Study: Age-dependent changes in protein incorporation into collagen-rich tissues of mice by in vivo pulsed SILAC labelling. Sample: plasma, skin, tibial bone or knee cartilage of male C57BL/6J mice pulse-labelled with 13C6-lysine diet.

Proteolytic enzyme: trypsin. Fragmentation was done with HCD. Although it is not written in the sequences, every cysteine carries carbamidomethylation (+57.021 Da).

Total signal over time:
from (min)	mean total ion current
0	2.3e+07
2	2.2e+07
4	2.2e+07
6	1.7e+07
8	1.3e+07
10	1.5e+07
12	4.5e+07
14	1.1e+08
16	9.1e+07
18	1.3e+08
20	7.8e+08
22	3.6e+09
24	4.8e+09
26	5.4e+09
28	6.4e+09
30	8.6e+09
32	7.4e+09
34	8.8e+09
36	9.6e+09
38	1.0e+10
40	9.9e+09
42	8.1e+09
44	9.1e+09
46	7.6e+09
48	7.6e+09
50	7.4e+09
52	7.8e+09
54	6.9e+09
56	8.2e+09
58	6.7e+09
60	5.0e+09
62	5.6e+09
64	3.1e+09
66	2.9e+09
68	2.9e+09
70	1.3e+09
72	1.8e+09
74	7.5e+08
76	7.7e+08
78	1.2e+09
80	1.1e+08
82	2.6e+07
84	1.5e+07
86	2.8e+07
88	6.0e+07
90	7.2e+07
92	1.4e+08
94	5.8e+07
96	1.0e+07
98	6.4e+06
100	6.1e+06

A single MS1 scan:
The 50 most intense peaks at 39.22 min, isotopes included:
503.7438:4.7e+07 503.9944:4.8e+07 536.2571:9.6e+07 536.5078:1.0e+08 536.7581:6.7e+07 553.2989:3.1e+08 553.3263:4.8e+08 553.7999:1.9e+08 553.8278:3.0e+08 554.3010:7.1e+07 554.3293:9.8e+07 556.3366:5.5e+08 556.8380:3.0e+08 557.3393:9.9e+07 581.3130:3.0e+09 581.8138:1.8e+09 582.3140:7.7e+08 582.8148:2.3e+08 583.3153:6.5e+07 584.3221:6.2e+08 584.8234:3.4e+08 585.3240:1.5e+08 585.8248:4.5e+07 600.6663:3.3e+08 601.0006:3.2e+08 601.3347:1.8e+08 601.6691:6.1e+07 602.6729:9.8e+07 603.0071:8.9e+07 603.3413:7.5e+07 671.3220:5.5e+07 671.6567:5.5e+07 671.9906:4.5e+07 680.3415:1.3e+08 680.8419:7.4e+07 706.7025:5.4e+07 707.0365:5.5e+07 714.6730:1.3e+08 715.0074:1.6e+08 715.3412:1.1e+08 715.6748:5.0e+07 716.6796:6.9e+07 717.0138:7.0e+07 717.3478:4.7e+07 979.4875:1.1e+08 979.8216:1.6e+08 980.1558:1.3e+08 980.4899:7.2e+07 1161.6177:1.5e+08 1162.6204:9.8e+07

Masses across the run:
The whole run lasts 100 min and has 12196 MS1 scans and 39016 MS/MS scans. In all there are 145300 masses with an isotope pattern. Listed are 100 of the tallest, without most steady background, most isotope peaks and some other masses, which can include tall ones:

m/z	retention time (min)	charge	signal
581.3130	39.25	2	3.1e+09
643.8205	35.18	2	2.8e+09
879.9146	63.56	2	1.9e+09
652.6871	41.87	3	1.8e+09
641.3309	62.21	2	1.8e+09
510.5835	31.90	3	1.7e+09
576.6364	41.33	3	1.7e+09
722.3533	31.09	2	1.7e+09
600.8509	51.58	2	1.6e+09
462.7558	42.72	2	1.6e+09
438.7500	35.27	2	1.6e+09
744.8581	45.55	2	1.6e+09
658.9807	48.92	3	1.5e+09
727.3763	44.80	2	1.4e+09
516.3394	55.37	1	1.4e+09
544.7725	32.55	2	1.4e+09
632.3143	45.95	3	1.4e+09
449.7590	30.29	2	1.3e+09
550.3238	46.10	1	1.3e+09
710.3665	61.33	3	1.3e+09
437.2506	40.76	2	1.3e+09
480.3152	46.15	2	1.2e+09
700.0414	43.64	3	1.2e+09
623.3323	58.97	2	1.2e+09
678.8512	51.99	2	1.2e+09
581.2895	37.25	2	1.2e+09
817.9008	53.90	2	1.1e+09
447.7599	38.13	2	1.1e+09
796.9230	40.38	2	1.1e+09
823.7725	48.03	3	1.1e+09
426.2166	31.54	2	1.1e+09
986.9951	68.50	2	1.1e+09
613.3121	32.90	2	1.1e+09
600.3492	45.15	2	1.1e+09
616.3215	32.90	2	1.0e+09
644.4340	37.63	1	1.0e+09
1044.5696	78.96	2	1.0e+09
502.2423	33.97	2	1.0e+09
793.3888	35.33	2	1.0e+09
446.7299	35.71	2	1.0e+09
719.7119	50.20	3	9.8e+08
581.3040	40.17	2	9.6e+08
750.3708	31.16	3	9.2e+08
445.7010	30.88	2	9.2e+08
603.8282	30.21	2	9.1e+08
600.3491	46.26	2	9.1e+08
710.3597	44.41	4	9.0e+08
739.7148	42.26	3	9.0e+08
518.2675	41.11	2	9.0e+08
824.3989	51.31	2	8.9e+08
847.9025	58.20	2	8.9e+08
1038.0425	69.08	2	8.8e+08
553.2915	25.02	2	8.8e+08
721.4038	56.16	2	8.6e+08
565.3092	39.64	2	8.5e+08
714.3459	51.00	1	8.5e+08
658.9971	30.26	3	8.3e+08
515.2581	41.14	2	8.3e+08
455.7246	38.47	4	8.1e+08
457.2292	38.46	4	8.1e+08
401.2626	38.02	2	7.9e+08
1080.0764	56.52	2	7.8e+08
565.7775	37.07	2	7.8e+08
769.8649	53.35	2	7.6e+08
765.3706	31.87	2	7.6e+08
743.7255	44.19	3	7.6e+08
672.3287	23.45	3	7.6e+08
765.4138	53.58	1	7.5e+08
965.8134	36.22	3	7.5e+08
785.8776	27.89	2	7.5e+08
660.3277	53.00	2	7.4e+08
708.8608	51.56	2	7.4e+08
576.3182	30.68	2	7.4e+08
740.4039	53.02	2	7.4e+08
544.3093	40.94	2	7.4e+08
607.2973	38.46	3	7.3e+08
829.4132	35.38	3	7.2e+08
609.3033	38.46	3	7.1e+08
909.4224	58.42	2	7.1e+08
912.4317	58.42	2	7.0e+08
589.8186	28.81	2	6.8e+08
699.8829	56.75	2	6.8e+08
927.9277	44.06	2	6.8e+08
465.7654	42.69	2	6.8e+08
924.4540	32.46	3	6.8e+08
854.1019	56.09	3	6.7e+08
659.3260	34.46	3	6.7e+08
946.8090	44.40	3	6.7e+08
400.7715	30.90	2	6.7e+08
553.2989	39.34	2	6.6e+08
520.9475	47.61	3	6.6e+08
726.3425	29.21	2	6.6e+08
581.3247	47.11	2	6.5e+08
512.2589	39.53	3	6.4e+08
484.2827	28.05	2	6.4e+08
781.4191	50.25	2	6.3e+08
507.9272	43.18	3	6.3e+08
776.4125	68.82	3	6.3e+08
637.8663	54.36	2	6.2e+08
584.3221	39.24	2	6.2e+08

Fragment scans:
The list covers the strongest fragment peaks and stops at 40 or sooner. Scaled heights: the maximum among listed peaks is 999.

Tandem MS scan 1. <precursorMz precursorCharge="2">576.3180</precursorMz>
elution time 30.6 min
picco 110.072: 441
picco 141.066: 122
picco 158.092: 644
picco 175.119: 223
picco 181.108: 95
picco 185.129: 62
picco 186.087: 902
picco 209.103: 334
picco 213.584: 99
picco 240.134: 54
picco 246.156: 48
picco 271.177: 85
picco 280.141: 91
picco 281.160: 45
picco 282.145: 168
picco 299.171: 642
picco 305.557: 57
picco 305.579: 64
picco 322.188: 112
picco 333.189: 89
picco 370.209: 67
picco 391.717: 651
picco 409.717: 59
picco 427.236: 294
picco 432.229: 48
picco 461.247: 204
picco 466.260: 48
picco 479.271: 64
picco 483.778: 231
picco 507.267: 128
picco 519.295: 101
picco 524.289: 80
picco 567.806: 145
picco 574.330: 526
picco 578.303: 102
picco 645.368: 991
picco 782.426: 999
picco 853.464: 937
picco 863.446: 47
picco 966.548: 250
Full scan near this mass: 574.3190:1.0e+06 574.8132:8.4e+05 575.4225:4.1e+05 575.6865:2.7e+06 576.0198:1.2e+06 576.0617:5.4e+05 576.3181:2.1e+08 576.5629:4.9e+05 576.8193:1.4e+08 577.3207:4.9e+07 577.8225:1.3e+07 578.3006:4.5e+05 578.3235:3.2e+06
Marked peaks: 175.12 = y1, 246.16 = y2, 333.19 = y3, 461.25 = y4, 574.33 = y5, 645.37 = y6, 782.43 = y7, 391.72 = y7++, 853.46 = y8, 427.24 = y8++, 966.55 = y9, 483.78 = y9++, 519.30 = y10++, 186.09 = b2, 299.17 = b3, 370.21 = b4, 507.27 = b5, 578.30 = b6, 281.16 = b3-H2O, 282.15 = b3-NH3, 158.09 = a2, 271.18 = a3, 479.27 = a5, 567.81 = p-NH3++, 181.11 = int. AH-CO, 185.13 = int. AL, 209.10 = int. AH, 280.14 = int. AHA, 322.19 = int. LAH, 110.07 = Imm-H
Suggested sequence: NALAHALQSAR
Confidence in the match: 99%

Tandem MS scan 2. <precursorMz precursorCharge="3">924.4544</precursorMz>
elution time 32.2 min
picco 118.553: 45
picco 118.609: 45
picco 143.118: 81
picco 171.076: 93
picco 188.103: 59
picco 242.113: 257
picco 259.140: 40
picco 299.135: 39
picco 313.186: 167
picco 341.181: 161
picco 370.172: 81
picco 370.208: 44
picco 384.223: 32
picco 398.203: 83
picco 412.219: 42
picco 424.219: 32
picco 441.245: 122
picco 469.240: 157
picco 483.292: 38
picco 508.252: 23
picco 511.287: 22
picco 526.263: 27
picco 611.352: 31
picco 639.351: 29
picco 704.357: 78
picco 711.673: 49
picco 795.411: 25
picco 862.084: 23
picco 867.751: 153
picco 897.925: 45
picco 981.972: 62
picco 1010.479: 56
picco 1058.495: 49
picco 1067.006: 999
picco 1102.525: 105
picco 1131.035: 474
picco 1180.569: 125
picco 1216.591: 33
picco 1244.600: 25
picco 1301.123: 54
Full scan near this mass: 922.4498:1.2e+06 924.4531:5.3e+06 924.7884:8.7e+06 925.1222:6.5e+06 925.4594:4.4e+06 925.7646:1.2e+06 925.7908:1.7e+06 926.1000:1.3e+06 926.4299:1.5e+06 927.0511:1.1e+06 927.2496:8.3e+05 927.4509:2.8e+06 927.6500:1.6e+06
Marked peaks: 795.41 = y9, 704.36 = y16++, 897.93 = y21++, 981.97 = y23++, 1010.48 = y24++, 1067.01 = y25++, 1102.53 = y26++, 1131.04 = y27++, 1180.57 = y28++, 1244.60 = y30++, 1301.12 = y31++, 867.75 = y31+++, 341.18 = b4, 412.22 = b5, 511.29 = b6, 639.35 = b8, 1058.50 = y25-NH3++, 143.12 = a2, 313.19 = a4, 384.22 = a5, 483.29 = a6, 611.35 = a8, 171.08 = int. P[Oxidation]G, 242.11 = int. P[Oxidation]GA, 299.14 = int. GAP[Oxidation]G, 398.20 = int. P[Oxidation]GAVG, 469.24 = int. P[Oxidation]GAVGA
Suggested sequence: GIP[Oxidation]GAVGAP[Oxidation]GPAGASGDRGEAGAAGPSGPAGPR
Confidence in the match: 40%

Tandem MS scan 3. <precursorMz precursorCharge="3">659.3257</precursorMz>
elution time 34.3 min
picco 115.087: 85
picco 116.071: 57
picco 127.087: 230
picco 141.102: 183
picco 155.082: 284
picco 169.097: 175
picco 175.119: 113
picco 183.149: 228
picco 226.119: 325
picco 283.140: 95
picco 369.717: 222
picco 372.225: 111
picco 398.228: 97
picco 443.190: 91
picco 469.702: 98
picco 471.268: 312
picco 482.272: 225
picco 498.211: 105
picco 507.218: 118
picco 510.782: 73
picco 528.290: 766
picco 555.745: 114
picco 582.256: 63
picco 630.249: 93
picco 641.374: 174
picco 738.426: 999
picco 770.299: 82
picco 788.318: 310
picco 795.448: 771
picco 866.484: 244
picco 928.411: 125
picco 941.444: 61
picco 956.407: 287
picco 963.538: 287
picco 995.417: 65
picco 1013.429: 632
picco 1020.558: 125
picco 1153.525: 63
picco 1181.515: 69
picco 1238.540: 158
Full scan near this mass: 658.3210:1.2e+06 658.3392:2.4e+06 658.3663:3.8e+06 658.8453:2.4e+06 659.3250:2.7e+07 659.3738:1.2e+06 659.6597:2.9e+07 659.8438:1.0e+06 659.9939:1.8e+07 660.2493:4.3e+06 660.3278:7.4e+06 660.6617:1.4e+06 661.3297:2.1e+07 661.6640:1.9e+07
Marked peaks: 175.12 = y1, 471.27 = y5, 528.29 = y6, 641.37 = y7, 738.43 = y8, 369.72 = y8++, 795.45 = y9, 398.23 = y9++, 866.48 = y10, 963.54 = y11, 482.27 = y11++, 1020.56 = y12, 510.78 = y12++, 630.25 = b6, 788.32 = b8, 443.19 = b9++, 956.41 = b10, 1013.43 = b11, 507.22 = b11++, 555.75 = b12++, 1181.52 = b13, 1238.54 = b14, 770.30 = b8-H2O, 469.70 = b10-H2O++, 995.42 = b11-H2O, 498.21 = b11-H2O++, 582.26 = b13-H2O++, 928.41 = a10, 1153.53 = a13, 127.09 = int. GP-CO, 141.10 = int. PA-CO, 155.08 = int. GP, 169.10 = int. PA, 226.12 = int. GPA, 283.14 = int. GPAG
Suggested sequence: N[Deamidated]GDRGETGPAGPAGPIGPAGAR
Confidence in the match: 95%

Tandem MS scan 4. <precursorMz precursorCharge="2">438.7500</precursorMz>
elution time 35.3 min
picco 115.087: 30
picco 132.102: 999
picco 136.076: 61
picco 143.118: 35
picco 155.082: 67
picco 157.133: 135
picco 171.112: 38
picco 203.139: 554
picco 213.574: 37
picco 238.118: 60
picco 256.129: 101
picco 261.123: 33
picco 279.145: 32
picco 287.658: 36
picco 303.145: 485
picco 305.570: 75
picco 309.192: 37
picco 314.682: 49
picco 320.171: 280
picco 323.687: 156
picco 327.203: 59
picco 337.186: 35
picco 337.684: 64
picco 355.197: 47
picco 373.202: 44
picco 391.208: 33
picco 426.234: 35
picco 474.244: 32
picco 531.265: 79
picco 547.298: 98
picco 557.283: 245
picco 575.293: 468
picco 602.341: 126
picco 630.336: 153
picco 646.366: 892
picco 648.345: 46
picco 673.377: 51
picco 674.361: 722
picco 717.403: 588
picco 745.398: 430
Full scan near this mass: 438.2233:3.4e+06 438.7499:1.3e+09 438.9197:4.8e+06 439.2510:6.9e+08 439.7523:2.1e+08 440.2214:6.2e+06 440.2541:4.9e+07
Marked peaks: 132.10 = y1, 203.14 = y2, 320.17 = b2, 474.24 = b4, 575.29 = b5, 674.36 = b6, 337.68 = b6++, 745.40 = b7, 373.20 = b7++, 303.15 = b2-NH3, 557.28 = b5-H2O, 279.15 = b5-H2O++, 547.30 = a5, 646.37 = a6, 717.40 = a7, 143.12 = int. VA-CO, 155.08 = int. PG, 171.11 = int. VA, 238.12 = int. PGT-H2O, 256.13 = int. PGT, 355.20 = int. PGTV, 426.23 = int. PGTVA, 136.08 = Imm-Y
Suggested sequence: YRPGTVAL
Confidence in the match: 98%

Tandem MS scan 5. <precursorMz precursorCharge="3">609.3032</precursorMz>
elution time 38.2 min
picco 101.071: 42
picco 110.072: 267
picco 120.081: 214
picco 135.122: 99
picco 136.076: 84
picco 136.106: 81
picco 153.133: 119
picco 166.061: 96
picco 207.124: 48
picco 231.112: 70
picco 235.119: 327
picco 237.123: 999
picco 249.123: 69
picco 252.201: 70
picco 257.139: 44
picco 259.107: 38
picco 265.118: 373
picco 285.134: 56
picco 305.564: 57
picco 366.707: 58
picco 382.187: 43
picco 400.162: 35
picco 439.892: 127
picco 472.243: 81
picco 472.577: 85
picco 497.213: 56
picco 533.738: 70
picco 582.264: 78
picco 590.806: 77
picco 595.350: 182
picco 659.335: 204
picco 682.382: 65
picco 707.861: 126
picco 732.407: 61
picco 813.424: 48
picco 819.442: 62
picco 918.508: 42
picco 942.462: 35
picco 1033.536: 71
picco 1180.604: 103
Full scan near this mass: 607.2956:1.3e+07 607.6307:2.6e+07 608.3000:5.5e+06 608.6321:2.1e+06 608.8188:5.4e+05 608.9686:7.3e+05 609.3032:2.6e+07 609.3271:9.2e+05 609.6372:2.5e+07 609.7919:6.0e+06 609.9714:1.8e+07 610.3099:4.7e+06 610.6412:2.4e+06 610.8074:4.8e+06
Marked peaks: 153.13 = y1, 252.20 = y2, 595.35 = y6, 732.41 = y7, 366.71 = y7++, 819.44 = y8, 918.51 = y9, 1033.54 = y10, 1180.60 = y11, 590.81 = y11++, 659.34 = y12++, 707.86 = y13++, 472.24 = y13+++, 265.12 = b2, 135.12 = y1-H2O, 136.11 = y1-NH3, 237.12 = a2, 207.12 = int. PH-CO, 235.12 = int. PH, 257.14 = int. HF-CO, 285.13 = int. HF, 382.19 = int. FPH, 400.16 = int. HFD, 497.21 = int. PHFD, 101.07 = Imm-Q, 110.07 = Imm-H, 120.08 = Imm-F, 136.08 = Imm-Y, 472.58 = y13+++ isotope
Suggested sequence: TYFPHFDVSHGSAQVK[Label:13C(6)]
Confidence in the match: 99%

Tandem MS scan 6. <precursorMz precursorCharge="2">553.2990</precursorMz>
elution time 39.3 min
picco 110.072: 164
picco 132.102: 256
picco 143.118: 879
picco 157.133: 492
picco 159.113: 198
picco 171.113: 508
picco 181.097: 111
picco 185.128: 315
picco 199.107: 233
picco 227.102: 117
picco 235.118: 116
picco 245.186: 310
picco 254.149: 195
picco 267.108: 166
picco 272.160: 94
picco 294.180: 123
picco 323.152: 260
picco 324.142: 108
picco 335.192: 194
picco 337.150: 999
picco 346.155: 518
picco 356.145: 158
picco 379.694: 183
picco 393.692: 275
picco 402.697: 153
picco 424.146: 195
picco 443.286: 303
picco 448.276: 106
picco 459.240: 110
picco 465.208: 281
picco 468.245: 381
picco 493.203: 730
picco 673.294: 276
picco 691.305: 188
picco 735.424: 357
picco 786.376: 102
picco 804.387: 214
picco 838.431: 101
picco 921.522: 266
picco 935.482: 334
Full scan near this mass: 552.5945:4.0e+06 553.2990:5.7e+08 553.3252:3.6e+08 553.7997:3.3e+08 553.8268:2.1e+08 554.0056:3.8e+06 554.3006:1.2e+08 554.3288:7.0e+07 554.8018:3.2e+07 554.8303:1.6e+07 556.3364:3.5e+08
Marked peaks: 132.10 = y1, 245.19 = y2, 443.29 = y4, 838.43 = y7, 935.48 = y8, 468.25 = y8++, 171.11 = b2, 459.24 = y8-H2O++, 323.15 = b6-H2O++, 143.12 = a2, 356.15 = int. PEE, 465.21 = int. EHPT, 493.20 = int. PEEH, 691.31 = int. PEEHPT, 110.07 = Imm-H
Suggested sequence: VAPEEHPTLL
Confidence in the match: 99%

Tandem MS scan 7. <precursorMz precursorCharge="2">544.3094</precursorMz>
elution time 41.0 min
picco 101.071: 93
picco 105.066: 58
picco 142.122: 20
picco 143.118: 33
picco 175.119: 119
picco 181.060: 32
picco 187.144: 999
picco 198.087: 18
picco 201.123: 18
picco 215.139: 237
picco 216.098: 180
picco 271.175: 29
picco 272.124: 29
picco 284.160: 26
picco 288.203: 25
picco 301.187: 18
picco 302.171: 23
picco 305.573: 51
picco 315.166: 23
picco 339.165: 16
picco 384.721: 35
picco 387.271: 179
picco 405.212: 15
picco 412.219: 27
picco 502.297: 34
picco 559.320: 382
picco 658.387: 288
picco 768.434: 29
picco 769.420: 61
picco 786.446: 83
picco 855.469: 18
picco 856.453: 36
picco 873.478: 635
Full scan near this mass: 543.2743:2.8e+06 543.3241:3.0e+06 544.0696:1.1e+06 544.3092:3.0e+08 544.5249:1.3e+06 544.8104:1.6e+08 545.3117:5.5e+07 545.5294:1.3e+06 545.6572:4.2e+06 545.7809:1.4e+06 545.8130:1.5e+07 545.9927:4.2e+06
Marked peaks: 175.12 = y1, 288.20 = y2, 387.27 = y3, 502.30 = y4, 559.32 = y5, 658.39 = y6, 786.45 = y7, 873.48 = y8, 215.14 = b2, 302.17 = b3, 271.18 = y2-NH3, 768.43 = y7-H2O, 769.42 = y7-NH3, 384.72 = y7-H2O++, 855.47 = y8-H2O, 856.45 = y8-NH3, 284.16 = b3-H2O, 412.22 = b4-H2O, 187.14 = a2, 198.09 = int. SQ-H2O, 201.12 = int. LS, 216.10 = int. SQ, 272.12 = int. VGD, 315.17 = int. SQV, 101.07 = Imm-Q
Suggested sequence: TLSQVGDVLR
Confidence in the match: 99%

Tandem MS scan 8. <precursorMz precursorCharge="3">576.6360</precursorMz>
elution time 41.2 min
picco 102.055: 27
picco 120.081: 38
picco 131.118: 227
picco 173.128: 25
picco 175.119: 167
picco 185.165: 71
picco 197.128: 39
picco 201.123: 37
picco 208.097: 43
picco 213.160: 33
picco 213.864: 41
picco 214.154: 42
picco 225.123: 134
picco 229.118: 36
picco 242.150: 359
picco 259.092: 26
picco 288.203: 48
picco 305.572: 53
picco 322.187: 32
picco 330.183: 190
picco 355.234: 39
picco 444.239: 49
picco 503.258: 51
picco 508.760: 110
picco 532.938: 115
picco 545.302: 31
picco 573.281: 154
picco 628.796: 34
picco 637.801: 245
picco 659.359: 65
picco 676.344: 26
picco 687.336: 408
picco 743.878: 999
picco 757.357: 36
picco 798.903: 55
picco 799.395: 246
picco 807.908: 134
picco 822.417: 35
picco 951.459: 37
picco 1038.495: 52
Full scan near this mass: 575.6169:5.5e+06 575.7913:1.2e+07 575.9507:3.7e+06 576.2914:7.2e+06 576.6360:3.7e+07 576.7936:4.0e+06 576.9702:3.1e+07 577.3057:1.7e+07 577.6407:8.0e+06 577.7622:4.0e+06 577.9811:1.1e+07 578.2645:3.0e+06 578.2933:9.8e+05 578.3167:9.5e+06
Marked peaks: 175.12 = y1, 503.26 = y4, 659.36 = y5, 330.18 = y5++, 444.24 = y7++, 508.76 = y8++, 573.28 = y9++, 637.80 = y10++, 687.34 = y11++, 743.88 = y12++, 807.91 = y13++, 242.15 = b2, 355.23 = b3, 757.36 = y6-NH3, 628.80 = y10-H2O++, 798.90 = y13-H2O++, 799.40 = y13-NH3++, 225.12 = b2-NH3, 214.15 = a2, 185.17 = int. LV-CO, 201.12 = int. VE-CO, 213.16 = int. LV, 229.12 = int. VE, 259.09 = int. EE, 102.06 = Imm-E
Suggested sequence: IQLVEEELDRAQER
Confidence in the match: 99%

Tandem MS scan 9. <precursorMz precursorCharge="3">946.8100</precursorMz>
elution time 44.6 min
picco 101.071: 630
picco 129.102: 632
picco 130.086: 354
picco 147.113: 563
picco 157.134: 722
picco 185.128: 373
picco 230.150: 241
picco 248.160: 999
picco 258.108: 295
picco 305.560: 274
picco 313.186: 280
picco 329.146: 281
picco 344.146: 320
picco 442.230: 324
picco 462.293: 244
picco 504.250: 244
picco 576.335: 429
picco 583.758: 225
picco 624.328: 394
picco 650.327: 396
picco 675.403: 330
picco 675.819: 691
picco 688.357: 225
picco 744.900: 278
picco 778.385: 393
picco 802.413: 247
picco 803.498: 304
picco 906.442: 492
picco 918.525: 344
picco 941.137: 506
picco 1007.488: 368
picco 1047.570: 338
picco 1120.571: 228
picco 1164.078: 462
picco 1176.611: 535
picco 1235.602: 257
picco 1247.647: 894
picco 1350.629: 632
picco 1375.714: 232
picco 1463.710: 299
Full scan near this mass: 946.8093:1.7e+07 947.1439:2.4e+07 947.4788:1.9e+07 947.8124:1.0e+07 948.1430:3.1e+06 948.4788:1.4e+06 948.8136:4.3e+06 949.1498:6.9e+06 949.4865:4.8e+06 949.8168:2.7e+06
Marked peaks: 147.11 = y1, 248.16 = y2, 462.29 = y4, 576.34 = y5, 675.40 = y6, 803.50 = y7, 918.53 = y8, 1047.57 = y9, 1176.61 = y10, 1247.65 = y11, 624.33 = y11++, 1375.71 = y12, 688.36 = y12++, 744.90 = y13++, 802.41 = y14++, 185.13 = b2, 313.19 = b3, 442.23 = b4, 650.33 = b6, 778.39 = b7, 906.44 = b8, 1007.49 = b9, 504.25 = b9++, 1120.57 = b10, 1235.60 = b11, 1350.63 = b12, 675.82 = b12++, 1463.71 = b13, 129.10 = y1-H2O, 130.09 = y1-NH3, 230.15 = y2-H2O, 157.13 = a2, 941.14 = p-NH3+++, 258.11 = int. QE, 329.15 = int. QEA, 344.15 = int. LDD, 101.07 = Imm-Q
Suggested sequence: ALQEAHQQTLDDLQAEEDKVNTLTK
Confidence in the match: 99%

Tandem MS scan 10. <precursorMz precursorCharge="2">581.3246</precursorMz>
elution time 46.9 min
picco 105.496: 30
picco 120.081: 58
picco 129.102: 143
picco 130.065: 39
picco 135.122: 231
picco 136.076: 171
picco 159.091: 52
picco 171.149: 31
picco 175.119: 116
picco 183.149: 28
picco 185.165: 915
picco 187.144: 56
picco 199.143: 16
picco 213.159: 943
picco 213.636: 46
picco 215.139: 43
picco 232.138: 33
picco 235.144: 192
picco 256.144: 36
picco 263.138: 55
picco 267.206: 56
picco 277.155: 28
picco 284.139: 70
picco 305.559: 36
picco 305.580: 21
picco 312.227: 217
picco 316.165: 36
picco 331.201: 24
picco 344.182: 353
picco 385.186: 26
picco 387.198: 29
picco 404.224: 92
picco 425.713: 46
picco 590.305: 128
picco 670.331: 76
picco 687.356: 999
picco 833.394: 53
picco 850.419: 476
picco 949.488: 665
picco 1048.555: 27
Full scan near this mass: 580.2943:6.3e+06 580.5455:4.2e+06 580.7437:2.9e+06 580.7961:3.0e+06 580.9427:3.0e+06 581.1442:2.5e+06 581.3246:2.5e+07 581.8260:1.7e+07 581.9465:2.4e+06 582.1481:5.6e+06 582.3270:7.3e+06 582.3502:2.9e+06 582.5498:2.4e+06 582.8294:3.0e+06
Marked peaks: 175.12 = y1, 404.22 = y3, 590.31 = y4, 687.36 = y5, 344.18 = y5++, 850.42 = y6, 425.71 = y6++, 949.49 = y7, 1048.56 = y8, 213.16 = b2, 312.23 = b3, 387.20 = y3-NH3, 670.33 = y5-NH3, 833.39 = y6-NH3, 185.17 = a2, 171.15 = int. VV-CO, 199.14 = int. VV, 235.14 = int. VY-CO, 256.14 = int. PW-CO, 263.14 = int. VY, 284.14 = int. PW, 385.19 = int. PWT, 136.08 = Imm-Y, 159.09 = Imm-W
Suggested sequence: LVVYPWTQR
Confidence in the match: 99%

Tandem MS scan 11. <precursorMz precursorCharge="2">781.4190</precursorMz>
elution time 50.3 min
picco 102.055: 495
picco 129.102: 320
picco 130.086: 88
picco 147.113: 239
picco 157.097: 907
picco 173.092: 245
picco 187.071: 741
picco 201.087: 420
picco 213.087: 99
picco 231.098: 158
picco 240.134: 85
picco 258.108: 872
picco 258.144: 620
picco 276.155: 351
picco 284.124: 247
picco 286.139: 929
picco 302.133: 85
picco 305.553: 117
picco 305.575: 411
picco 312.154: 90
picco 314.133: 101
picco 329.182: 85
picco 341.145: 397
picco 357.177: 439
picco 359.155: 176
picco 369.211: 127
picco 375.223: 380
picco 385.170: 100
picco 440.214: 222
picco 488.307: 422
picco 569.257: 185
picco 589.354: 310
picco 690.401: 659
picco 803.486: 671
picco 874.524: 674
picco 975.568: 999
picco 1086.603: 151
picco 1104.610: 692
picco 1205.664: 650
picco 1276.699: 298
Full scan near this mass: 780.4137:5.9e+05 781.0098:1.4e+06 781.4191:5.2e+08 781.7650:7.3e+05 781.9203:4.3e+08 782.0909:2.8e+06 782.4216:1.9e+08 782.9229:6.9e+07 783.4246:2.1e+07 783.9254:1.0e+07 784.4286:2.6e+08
Marked peaks: 147.11 = y1, 276.16 = y2, 375.22 = y3, 488.31 = y4, 589.35 = y5, 690.40 = y6, 803.49 = y7, 874.52 = y8, 975.57 = y9, 1104.61 = y10, 1205.66 = y11, 1276.70 = y12, 157.10 = b2, 286.14 = b3, 357.18 = b4, 130.09 = y1-NH3, 1086.60 = y10-H2O, 440.21 = b5-H2O, 569.26 = b6-H2O, 129.10 = a2, 258.14 = a3, 329.18 = a4, 173.09 = int. AT, 187.07 = int. GE, 201.09 = int. EA, 213.09 = int. TE-H2O, 231.10 = int. TE, 258.11 = int. GEA, 284.12 = int. EAT-H2O, 302.13 = int. EAT, 359.16 = int. GEAT, 102.06 = Imm-E
Suggested sequence: VGEATETALTTLVEK
Confidence in the match: 99%

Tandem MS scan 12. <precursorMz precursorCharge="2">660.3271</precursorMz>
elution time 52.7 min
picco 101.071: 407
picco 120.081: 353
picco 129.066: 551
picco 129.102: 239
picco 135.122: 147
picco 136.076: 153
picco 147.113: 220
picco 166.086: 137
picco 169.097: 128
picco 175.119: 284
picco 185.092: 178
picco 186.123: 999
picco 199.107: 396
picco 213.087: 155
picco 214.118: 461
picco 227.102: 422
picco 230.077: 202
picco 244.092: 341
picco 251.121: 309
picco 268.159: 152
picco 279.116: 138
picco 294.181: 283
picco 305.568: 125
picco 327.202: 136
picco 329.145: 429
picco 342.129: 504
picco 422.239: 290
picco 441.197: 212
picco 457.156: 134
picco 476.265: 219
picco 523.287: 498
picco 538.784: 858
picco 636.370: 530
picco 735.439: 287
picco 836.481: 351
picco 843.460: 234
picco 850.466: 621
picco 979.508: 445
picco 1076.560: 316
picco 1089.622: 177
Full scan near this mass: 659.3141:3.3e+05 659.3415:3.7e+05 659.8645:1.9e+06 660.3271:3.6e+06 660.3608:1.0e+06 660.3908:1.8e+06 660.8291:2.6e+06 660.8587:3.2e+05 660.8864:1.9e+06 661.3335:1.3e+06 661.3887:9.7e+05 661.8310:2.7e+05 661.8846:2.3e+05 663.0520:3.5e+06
Marked peaks: 147.11 = y1, 294.18 = y2, 422.24 = y4, 523.29 = y5, 636.37 = y6, 735.44 = y7, 850.47 = y8, 979.51 = y9, 1076.56 = y10, 538.78 = y10++, 129.07 = b2, 244.09 = b3, 129.10 = y1-H2O, 101.07 = a2, 185.09 = int. DP-CO, 199.11 = int. PE-CO, 213.09 = int. DP, 227.10 = int. PE, 342.13 = int. DPE, 441.20 = int. PEDV, 457.16 = int. DPED, 120.08 = Imm-F
Suggested sequence: GADPEDVITGAFK
Confidence in the match: 99%

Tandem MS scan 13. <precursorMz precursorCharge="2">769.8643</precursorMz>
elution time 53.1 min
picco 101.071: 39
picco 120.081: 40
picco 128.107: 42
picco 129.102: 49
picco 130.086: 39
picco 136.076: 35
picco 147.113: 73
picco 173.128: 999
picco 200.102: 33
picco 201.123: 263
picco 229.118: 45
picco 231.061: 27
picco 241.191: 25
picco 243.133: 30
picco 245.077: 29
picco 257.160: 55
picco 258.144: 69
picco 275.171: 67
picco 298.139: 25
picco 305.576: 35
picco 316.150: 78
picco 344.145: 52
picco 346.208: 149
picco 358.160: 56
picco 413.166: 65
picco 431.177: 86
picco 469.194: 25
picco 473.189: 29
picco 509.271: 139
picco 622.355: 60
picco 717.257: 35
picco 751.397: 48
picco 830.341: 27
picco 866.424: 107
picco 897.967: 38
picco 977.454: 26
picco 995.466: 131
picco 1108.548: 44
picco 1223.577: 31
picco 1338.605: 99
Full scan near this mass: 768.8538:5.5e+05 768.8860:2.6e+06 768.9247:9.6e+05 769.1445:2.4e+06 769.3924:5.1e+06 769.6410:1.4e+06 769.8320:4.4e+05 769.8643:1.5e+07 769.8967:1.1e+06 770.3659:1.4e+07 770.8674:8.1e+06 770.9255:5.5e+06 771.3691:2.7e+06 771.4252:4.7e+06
Marked peaks: 147.11 = y1, 275.17 = y2, 346.21 = y3, 509.27 = y4, 622.36 = y5, 751.40 = y6, 866.42 = y7, 995.47 = y8, 1108.55 = y9, 1223.58 = y10, 1338.61 = y11, 201.12 = b2, 316.15 = b3, 431.18 = b4, 129.10 = y1-H2O, 130.09 = y1-NH3, 257.16 = y2-H2O, 258.14 = y2-NH3, 977.45 = y8-H2O, 298.14 = b3-H2O, 413.17 = b4-H2O, 173.13 = a2, 200.10 = int. AQ, 229.12 = int. ID, 231.06 = int. DD, 243.13 = int. LE, 245.08 = int. ED, 344.15 = int. IDD, 358.16 = int. DLE, 473.19 = int. DDLE, 101.07 = Imm-Q, 136.08 = Imm-Y
Suggested sequence: SIDDLEDELYAQK
Confidence in the match: 99%

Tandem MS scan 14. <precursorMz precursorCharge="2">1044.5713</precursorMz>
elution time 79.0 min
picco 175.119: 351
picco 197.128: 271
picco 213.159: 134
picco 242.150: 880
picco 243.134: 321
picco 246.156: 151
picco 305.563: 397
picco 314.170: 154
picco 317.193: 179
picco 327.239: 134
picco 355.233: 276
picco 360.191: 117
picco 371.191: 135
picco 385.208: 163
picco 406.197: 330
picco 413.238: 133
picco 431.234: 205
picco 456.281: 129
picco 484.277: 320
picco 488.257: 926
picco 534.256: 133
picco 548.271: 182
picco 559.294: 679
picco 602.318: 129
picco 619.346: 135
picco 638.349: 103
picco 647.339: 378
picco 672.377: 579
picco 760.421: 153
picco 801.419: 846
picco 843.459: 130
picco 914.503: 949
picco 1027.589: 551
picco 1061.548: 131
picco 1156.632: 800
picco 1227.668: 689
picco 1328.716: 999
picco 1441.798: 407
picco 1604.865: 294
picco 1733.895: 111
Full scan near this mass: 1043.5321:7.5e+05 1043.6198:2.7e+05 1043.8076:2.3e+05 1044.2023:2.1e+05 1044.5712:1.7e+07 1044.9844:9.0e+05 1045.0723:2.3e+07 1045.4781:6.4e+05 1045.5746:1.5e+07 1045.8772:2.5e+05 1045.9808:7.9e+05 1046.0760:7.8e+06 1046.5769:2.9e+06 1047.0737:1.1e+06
Marked peaks: 175.12 = y1, 246.16 = y2, 317.19 = y3, 431.23 = y4, 488.26 = y5, 559.29 = y6, 672.38 = y7, 801.42 = y8, 914.50 = y9, 1027.59 = y10, 1156.63 = y11, 1227.67 = y12, 1328.72 = y13, 1441.80 = y14, 1604.87 = y15, 1733.90 = y16, 242.15 = b3, 355.23 = b4, 484.28 = b5, 647.34 = b6, 760.42 = b7, 1061.55 = b10, 843.46 = b8-H2O, 327.24 = a4, 456.28 = a5, 619.35 = a6, 213.16 = int. VL, 243.13 = int. LE, 314.17 = int. AEI, 371.19 = int. ELAG, 406.20 = int. LEY, 413.24 = int. AVLE
Suggested sequence: AAVLEYLTAEILELAGNAAR
Confidence in the match: 99%

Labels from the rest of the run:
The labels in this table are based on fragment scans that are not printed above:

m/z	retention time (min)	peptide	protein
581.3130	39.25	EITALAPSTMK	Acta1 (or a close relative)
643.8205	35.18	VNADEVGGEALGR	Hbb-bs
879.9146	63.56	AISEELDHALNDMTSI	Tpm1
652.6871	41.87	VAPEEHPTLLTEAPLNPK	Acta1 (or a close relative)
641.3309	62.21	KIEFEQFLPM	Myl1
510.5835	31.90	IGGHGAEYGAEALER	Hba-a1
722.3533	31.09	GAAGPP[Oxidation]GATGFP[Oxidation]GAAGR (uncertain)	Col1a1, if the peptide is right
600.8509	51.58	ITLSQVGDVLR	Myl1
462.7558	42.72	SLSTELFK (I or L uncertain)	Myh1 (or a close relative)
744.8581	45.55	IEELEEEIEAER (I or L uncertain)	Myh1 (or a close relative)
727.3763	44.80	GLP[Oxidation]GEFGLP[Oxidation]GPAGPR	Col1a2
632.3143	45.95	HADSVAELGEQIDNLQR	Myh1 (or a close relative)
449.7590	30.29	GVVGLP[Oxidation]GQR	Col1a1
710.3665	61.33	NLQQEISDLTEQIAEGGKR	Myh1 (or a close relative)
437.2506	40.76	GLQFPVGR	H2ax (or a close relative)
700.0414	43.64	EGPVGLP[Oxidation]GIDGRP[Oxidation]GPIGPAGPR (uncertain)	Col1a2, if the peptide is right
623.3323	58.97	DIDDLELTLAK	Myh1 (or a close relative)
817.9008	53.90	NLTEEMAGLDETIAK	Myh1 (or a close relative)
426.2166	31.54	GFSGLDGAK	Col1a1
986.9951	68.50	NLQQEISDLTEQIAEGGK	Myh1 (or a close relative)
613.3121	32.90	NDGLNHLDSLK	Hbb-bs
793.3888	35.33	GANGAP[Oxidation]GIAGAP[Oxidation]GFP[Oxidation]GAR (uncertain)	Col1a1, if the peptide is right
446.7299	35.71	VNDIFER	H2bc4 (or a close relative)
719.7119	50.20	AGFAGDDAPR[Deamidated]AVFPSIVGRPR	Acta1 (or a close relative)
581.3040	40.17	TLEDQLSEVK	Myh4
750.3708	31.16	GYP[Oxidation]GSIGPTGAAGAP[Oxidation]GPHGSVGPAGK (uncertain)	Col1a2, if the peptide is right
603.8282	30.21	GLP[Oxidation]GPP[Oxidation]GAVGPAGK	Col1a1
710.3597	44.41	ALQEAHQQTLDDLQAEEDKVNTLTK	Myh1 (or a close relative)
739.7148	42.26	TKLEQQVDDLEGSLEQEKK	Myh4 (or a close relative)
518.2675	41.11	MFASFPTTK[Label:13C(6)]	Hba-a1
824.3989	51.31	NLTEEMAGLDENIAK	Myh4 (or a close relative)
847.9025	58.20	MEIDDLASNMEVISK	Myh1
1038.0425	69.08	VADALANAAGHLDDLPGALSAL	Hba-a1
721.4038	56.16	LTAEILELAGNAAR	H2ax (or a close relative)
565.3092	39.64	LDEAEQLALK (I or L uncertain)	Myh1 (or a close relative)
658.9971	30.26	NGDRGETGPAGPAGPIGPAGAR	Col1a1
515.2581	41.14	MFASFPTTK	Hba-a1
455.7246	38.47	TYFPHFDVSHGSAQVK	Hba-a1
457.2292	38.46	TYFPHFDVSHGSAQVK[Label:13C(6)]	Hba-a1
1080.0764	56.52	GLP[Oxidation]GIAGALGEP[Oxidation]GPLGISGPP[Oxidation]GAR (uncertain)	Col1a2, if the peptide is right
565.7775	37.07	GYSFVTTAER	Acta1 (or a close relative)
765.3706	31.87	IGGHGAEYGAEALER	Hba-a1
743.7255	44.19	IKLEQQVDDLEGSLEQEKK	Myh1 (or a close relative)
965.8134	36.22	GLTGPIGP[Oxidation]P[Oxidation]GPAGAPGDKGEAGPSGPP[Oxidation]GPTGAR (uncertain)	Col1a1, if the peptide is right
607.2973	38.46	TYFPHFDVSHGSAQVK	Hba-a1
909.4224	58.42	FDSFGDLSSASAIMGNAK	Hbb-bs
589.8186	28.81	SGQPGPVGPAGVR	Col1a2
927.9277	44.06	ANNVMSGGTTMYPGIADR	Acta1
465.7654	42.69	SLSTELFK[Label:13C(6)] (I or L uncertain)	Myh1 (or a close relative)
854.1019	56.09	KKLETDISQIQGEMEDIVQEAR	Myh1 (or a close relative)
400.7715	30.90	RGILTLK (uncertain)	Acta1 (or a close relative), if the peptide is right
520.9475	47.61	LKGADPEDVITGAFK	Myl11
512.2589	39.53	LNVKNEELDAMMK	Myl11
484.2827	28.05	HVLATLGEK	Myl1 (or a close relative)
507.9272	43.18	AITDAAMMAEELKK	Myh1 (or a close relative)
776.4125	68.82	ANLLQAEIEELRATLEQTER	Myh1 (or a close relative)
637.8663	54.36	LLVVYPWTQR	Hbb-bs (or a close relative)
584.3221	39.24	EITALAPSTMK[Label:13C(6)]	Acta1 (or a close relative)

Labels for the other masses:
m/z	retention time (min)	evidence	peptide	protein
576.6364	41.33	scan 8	IQLVEEELDRAQER	Tpm2 (or a close relative)
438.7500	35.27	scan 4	YRPGTVAL	H3-3a (or a close relative)
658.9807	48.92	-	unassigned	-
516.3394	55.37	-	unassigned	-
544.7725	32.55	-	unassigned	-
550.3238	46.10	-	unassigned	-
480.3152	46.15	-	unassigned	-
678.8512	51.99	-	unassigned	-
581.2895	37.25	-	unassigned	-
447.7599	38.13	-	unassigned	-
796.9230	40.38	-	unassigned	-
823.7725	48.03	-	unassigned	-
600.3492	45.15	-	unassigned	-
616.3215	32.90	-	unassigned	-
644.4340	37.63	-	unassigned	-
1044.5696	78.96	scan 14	AAVLEYLTAEILELAGNAAR	H2ax (or a close relative)
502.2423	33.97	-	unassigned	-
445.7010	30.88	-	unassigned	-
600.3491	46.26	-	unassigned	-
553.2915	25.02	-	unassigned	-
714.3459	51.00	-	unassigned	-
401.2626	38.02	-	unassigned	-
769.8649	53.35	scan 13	SIDDLEDELYAQK	Tpm1
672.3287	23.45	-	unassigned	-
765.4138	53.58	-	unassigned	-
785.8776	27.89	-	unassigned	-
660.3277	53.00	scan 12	GADPEDVITGAFK	Myl11
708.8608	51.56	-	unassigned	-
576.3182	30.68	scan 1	NALAHALQSAR	Myh4 (or a close relative)
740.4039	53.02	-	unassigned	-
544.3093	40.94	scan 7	TLSQVGDVLR	Myl1
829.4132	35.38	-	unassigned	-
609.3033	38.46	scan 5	TYFPHFDVSHGSAQVK[Label:13C(6)]	Hba-a1
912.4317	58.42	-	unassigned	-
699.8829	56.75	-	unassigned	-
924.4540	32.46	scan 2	GIP[Oxidation]GAVGAP[Oxidation]GPAGASGDRGEAGAAGPSGPAGPR (only a guess)	Col1a2, if the peptide is right
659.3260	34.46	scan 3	N[Deamidated]GDRGETGPAGPAGPIGPAGAR	Col1a1
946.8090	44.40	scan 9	ALQEAHQQTLDDLQAEEDKVNTLTK	Myh1 (or a close relative)
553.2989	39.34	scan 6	VAPEEHPTLL	Acta1 (or a close relative)
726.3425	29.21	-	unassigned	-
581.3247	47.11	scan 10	LVVYPWTQR	Hbb-bs (or a close relative)
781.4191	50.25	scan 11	VGEATETALTTLVEK	Atp2a1

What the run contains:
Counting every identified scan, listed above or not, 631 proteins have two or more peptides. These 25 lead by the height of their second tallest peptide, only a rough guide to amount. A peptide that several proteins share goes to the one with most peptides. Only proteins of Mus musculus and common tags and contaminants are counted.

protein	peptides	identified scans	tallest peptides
Actin, alpha skeletal muscle (Acta1, P68134)	128	330	3.1e+09 2.5e+09 1.8e+09
Myosin-1 (Myh1, Q5SX40)	395	992	1.6e+09 1.6e+09 1.5e+09
Myosin light chain 1/3, skeletal muscle isoform (Myl1, P05977)	75	163	1.8e+09 1.6e+09 9.1e+08
Collagen alpha-1(I) chain (Col1a1, P11087)	82	228	1.7e+09 1.3e+09 1.2e+09
Histone H2AX (H2ax, P27661) (or a close relative)	43	73	1.4e+09 1.3e+09 1.0e+09
Collagen alpha-2(I) chain (Col1a2, Q01149)	65	135	1.4e+09 1.2e+09 9.2e+08
Beta-globin (Hbb-bs, A8DUK4)	58	117	2.8e+09 1.1e+09 1.1e+09
Histone H2B type 1-C/E/G (H2bc4, Q6ZWY9) (or a close relative)	23	43	1.4e+09 1.0e+09 8.4e+08
Myosin-4 (Myh4, Q5SX39)	135	395	9.6e+08 9.0e+08 8.9e+08
Alpha globin 1 (Hba-a1, Q91VB8)	67	132	1.7e+09 9.0e+08 8.8e+08
Tropomyosin alpha-1 chain (Tpm1, P58771)	32	67	1.9e+09 7.6e+08 4.7e+08
Myosin regulatory light chain 11 (Myl11, P97457)	66	145	7.4e+08 6.6e+08 6.4e+08
Tropomyosin beta chain (Tpm2, P58774)	60	108	1.7e+09 6.0e+08 5.9e+08
Sarcoplasmic/endoplasmic reticulum calcium ATPase 1 (Atp2a1, Q8R429)	108	245	6.3e+08 5.2e+08 3.5e+08
Histone H1.2 (H1-2, P15864)	31	42	5.6e+08 3.6e+08 1.8e+08
Albumin (Alb, P07724)	69	92	3.7e+08 3.4e+08 3.0e+08
Histone H3.3 (H3-3a, P84244) (or a close relative)	10	14	1.6e+09 3.2e+08 2.0e+08
Collagen alpha-1(III) chain (Col3a1, P08121)	61	107	3.6e+08 2.7e+08 2.1e+08
Chitinase-like protein 3 (Chil3, O35744)	70	94	2.7e+08 2.6e+08 2.3e+08
Trypsin (P00761, Sus scrofa), a common contaminant	17	24	5.4e+08 2.6e+08 2.5e+08
Actin, cytoplasmic 2 (Actg1, P63260)	36	50	6.1e+08 2.5e+08 2.1e+08
Troponin I, fast skeletal muscle (Tnni2, P13412)	19	38	2.4e+08 2.3e+08 1.2e+08
Collagen alpha-1(II) chain (Col2a1, P28481)	6	8	5.3e+08 2.2e+08 7.0e+06
Histone H2A type 2-A (Hist2h2aa1, Q6GSS7) (or a close relative)	8	15	2.9e+08 2.1e+08 1.1e+08
Calsequestrin-1 (Casq1, O09165)	27	41	2.1e+08 2.0e+08 8.1e+07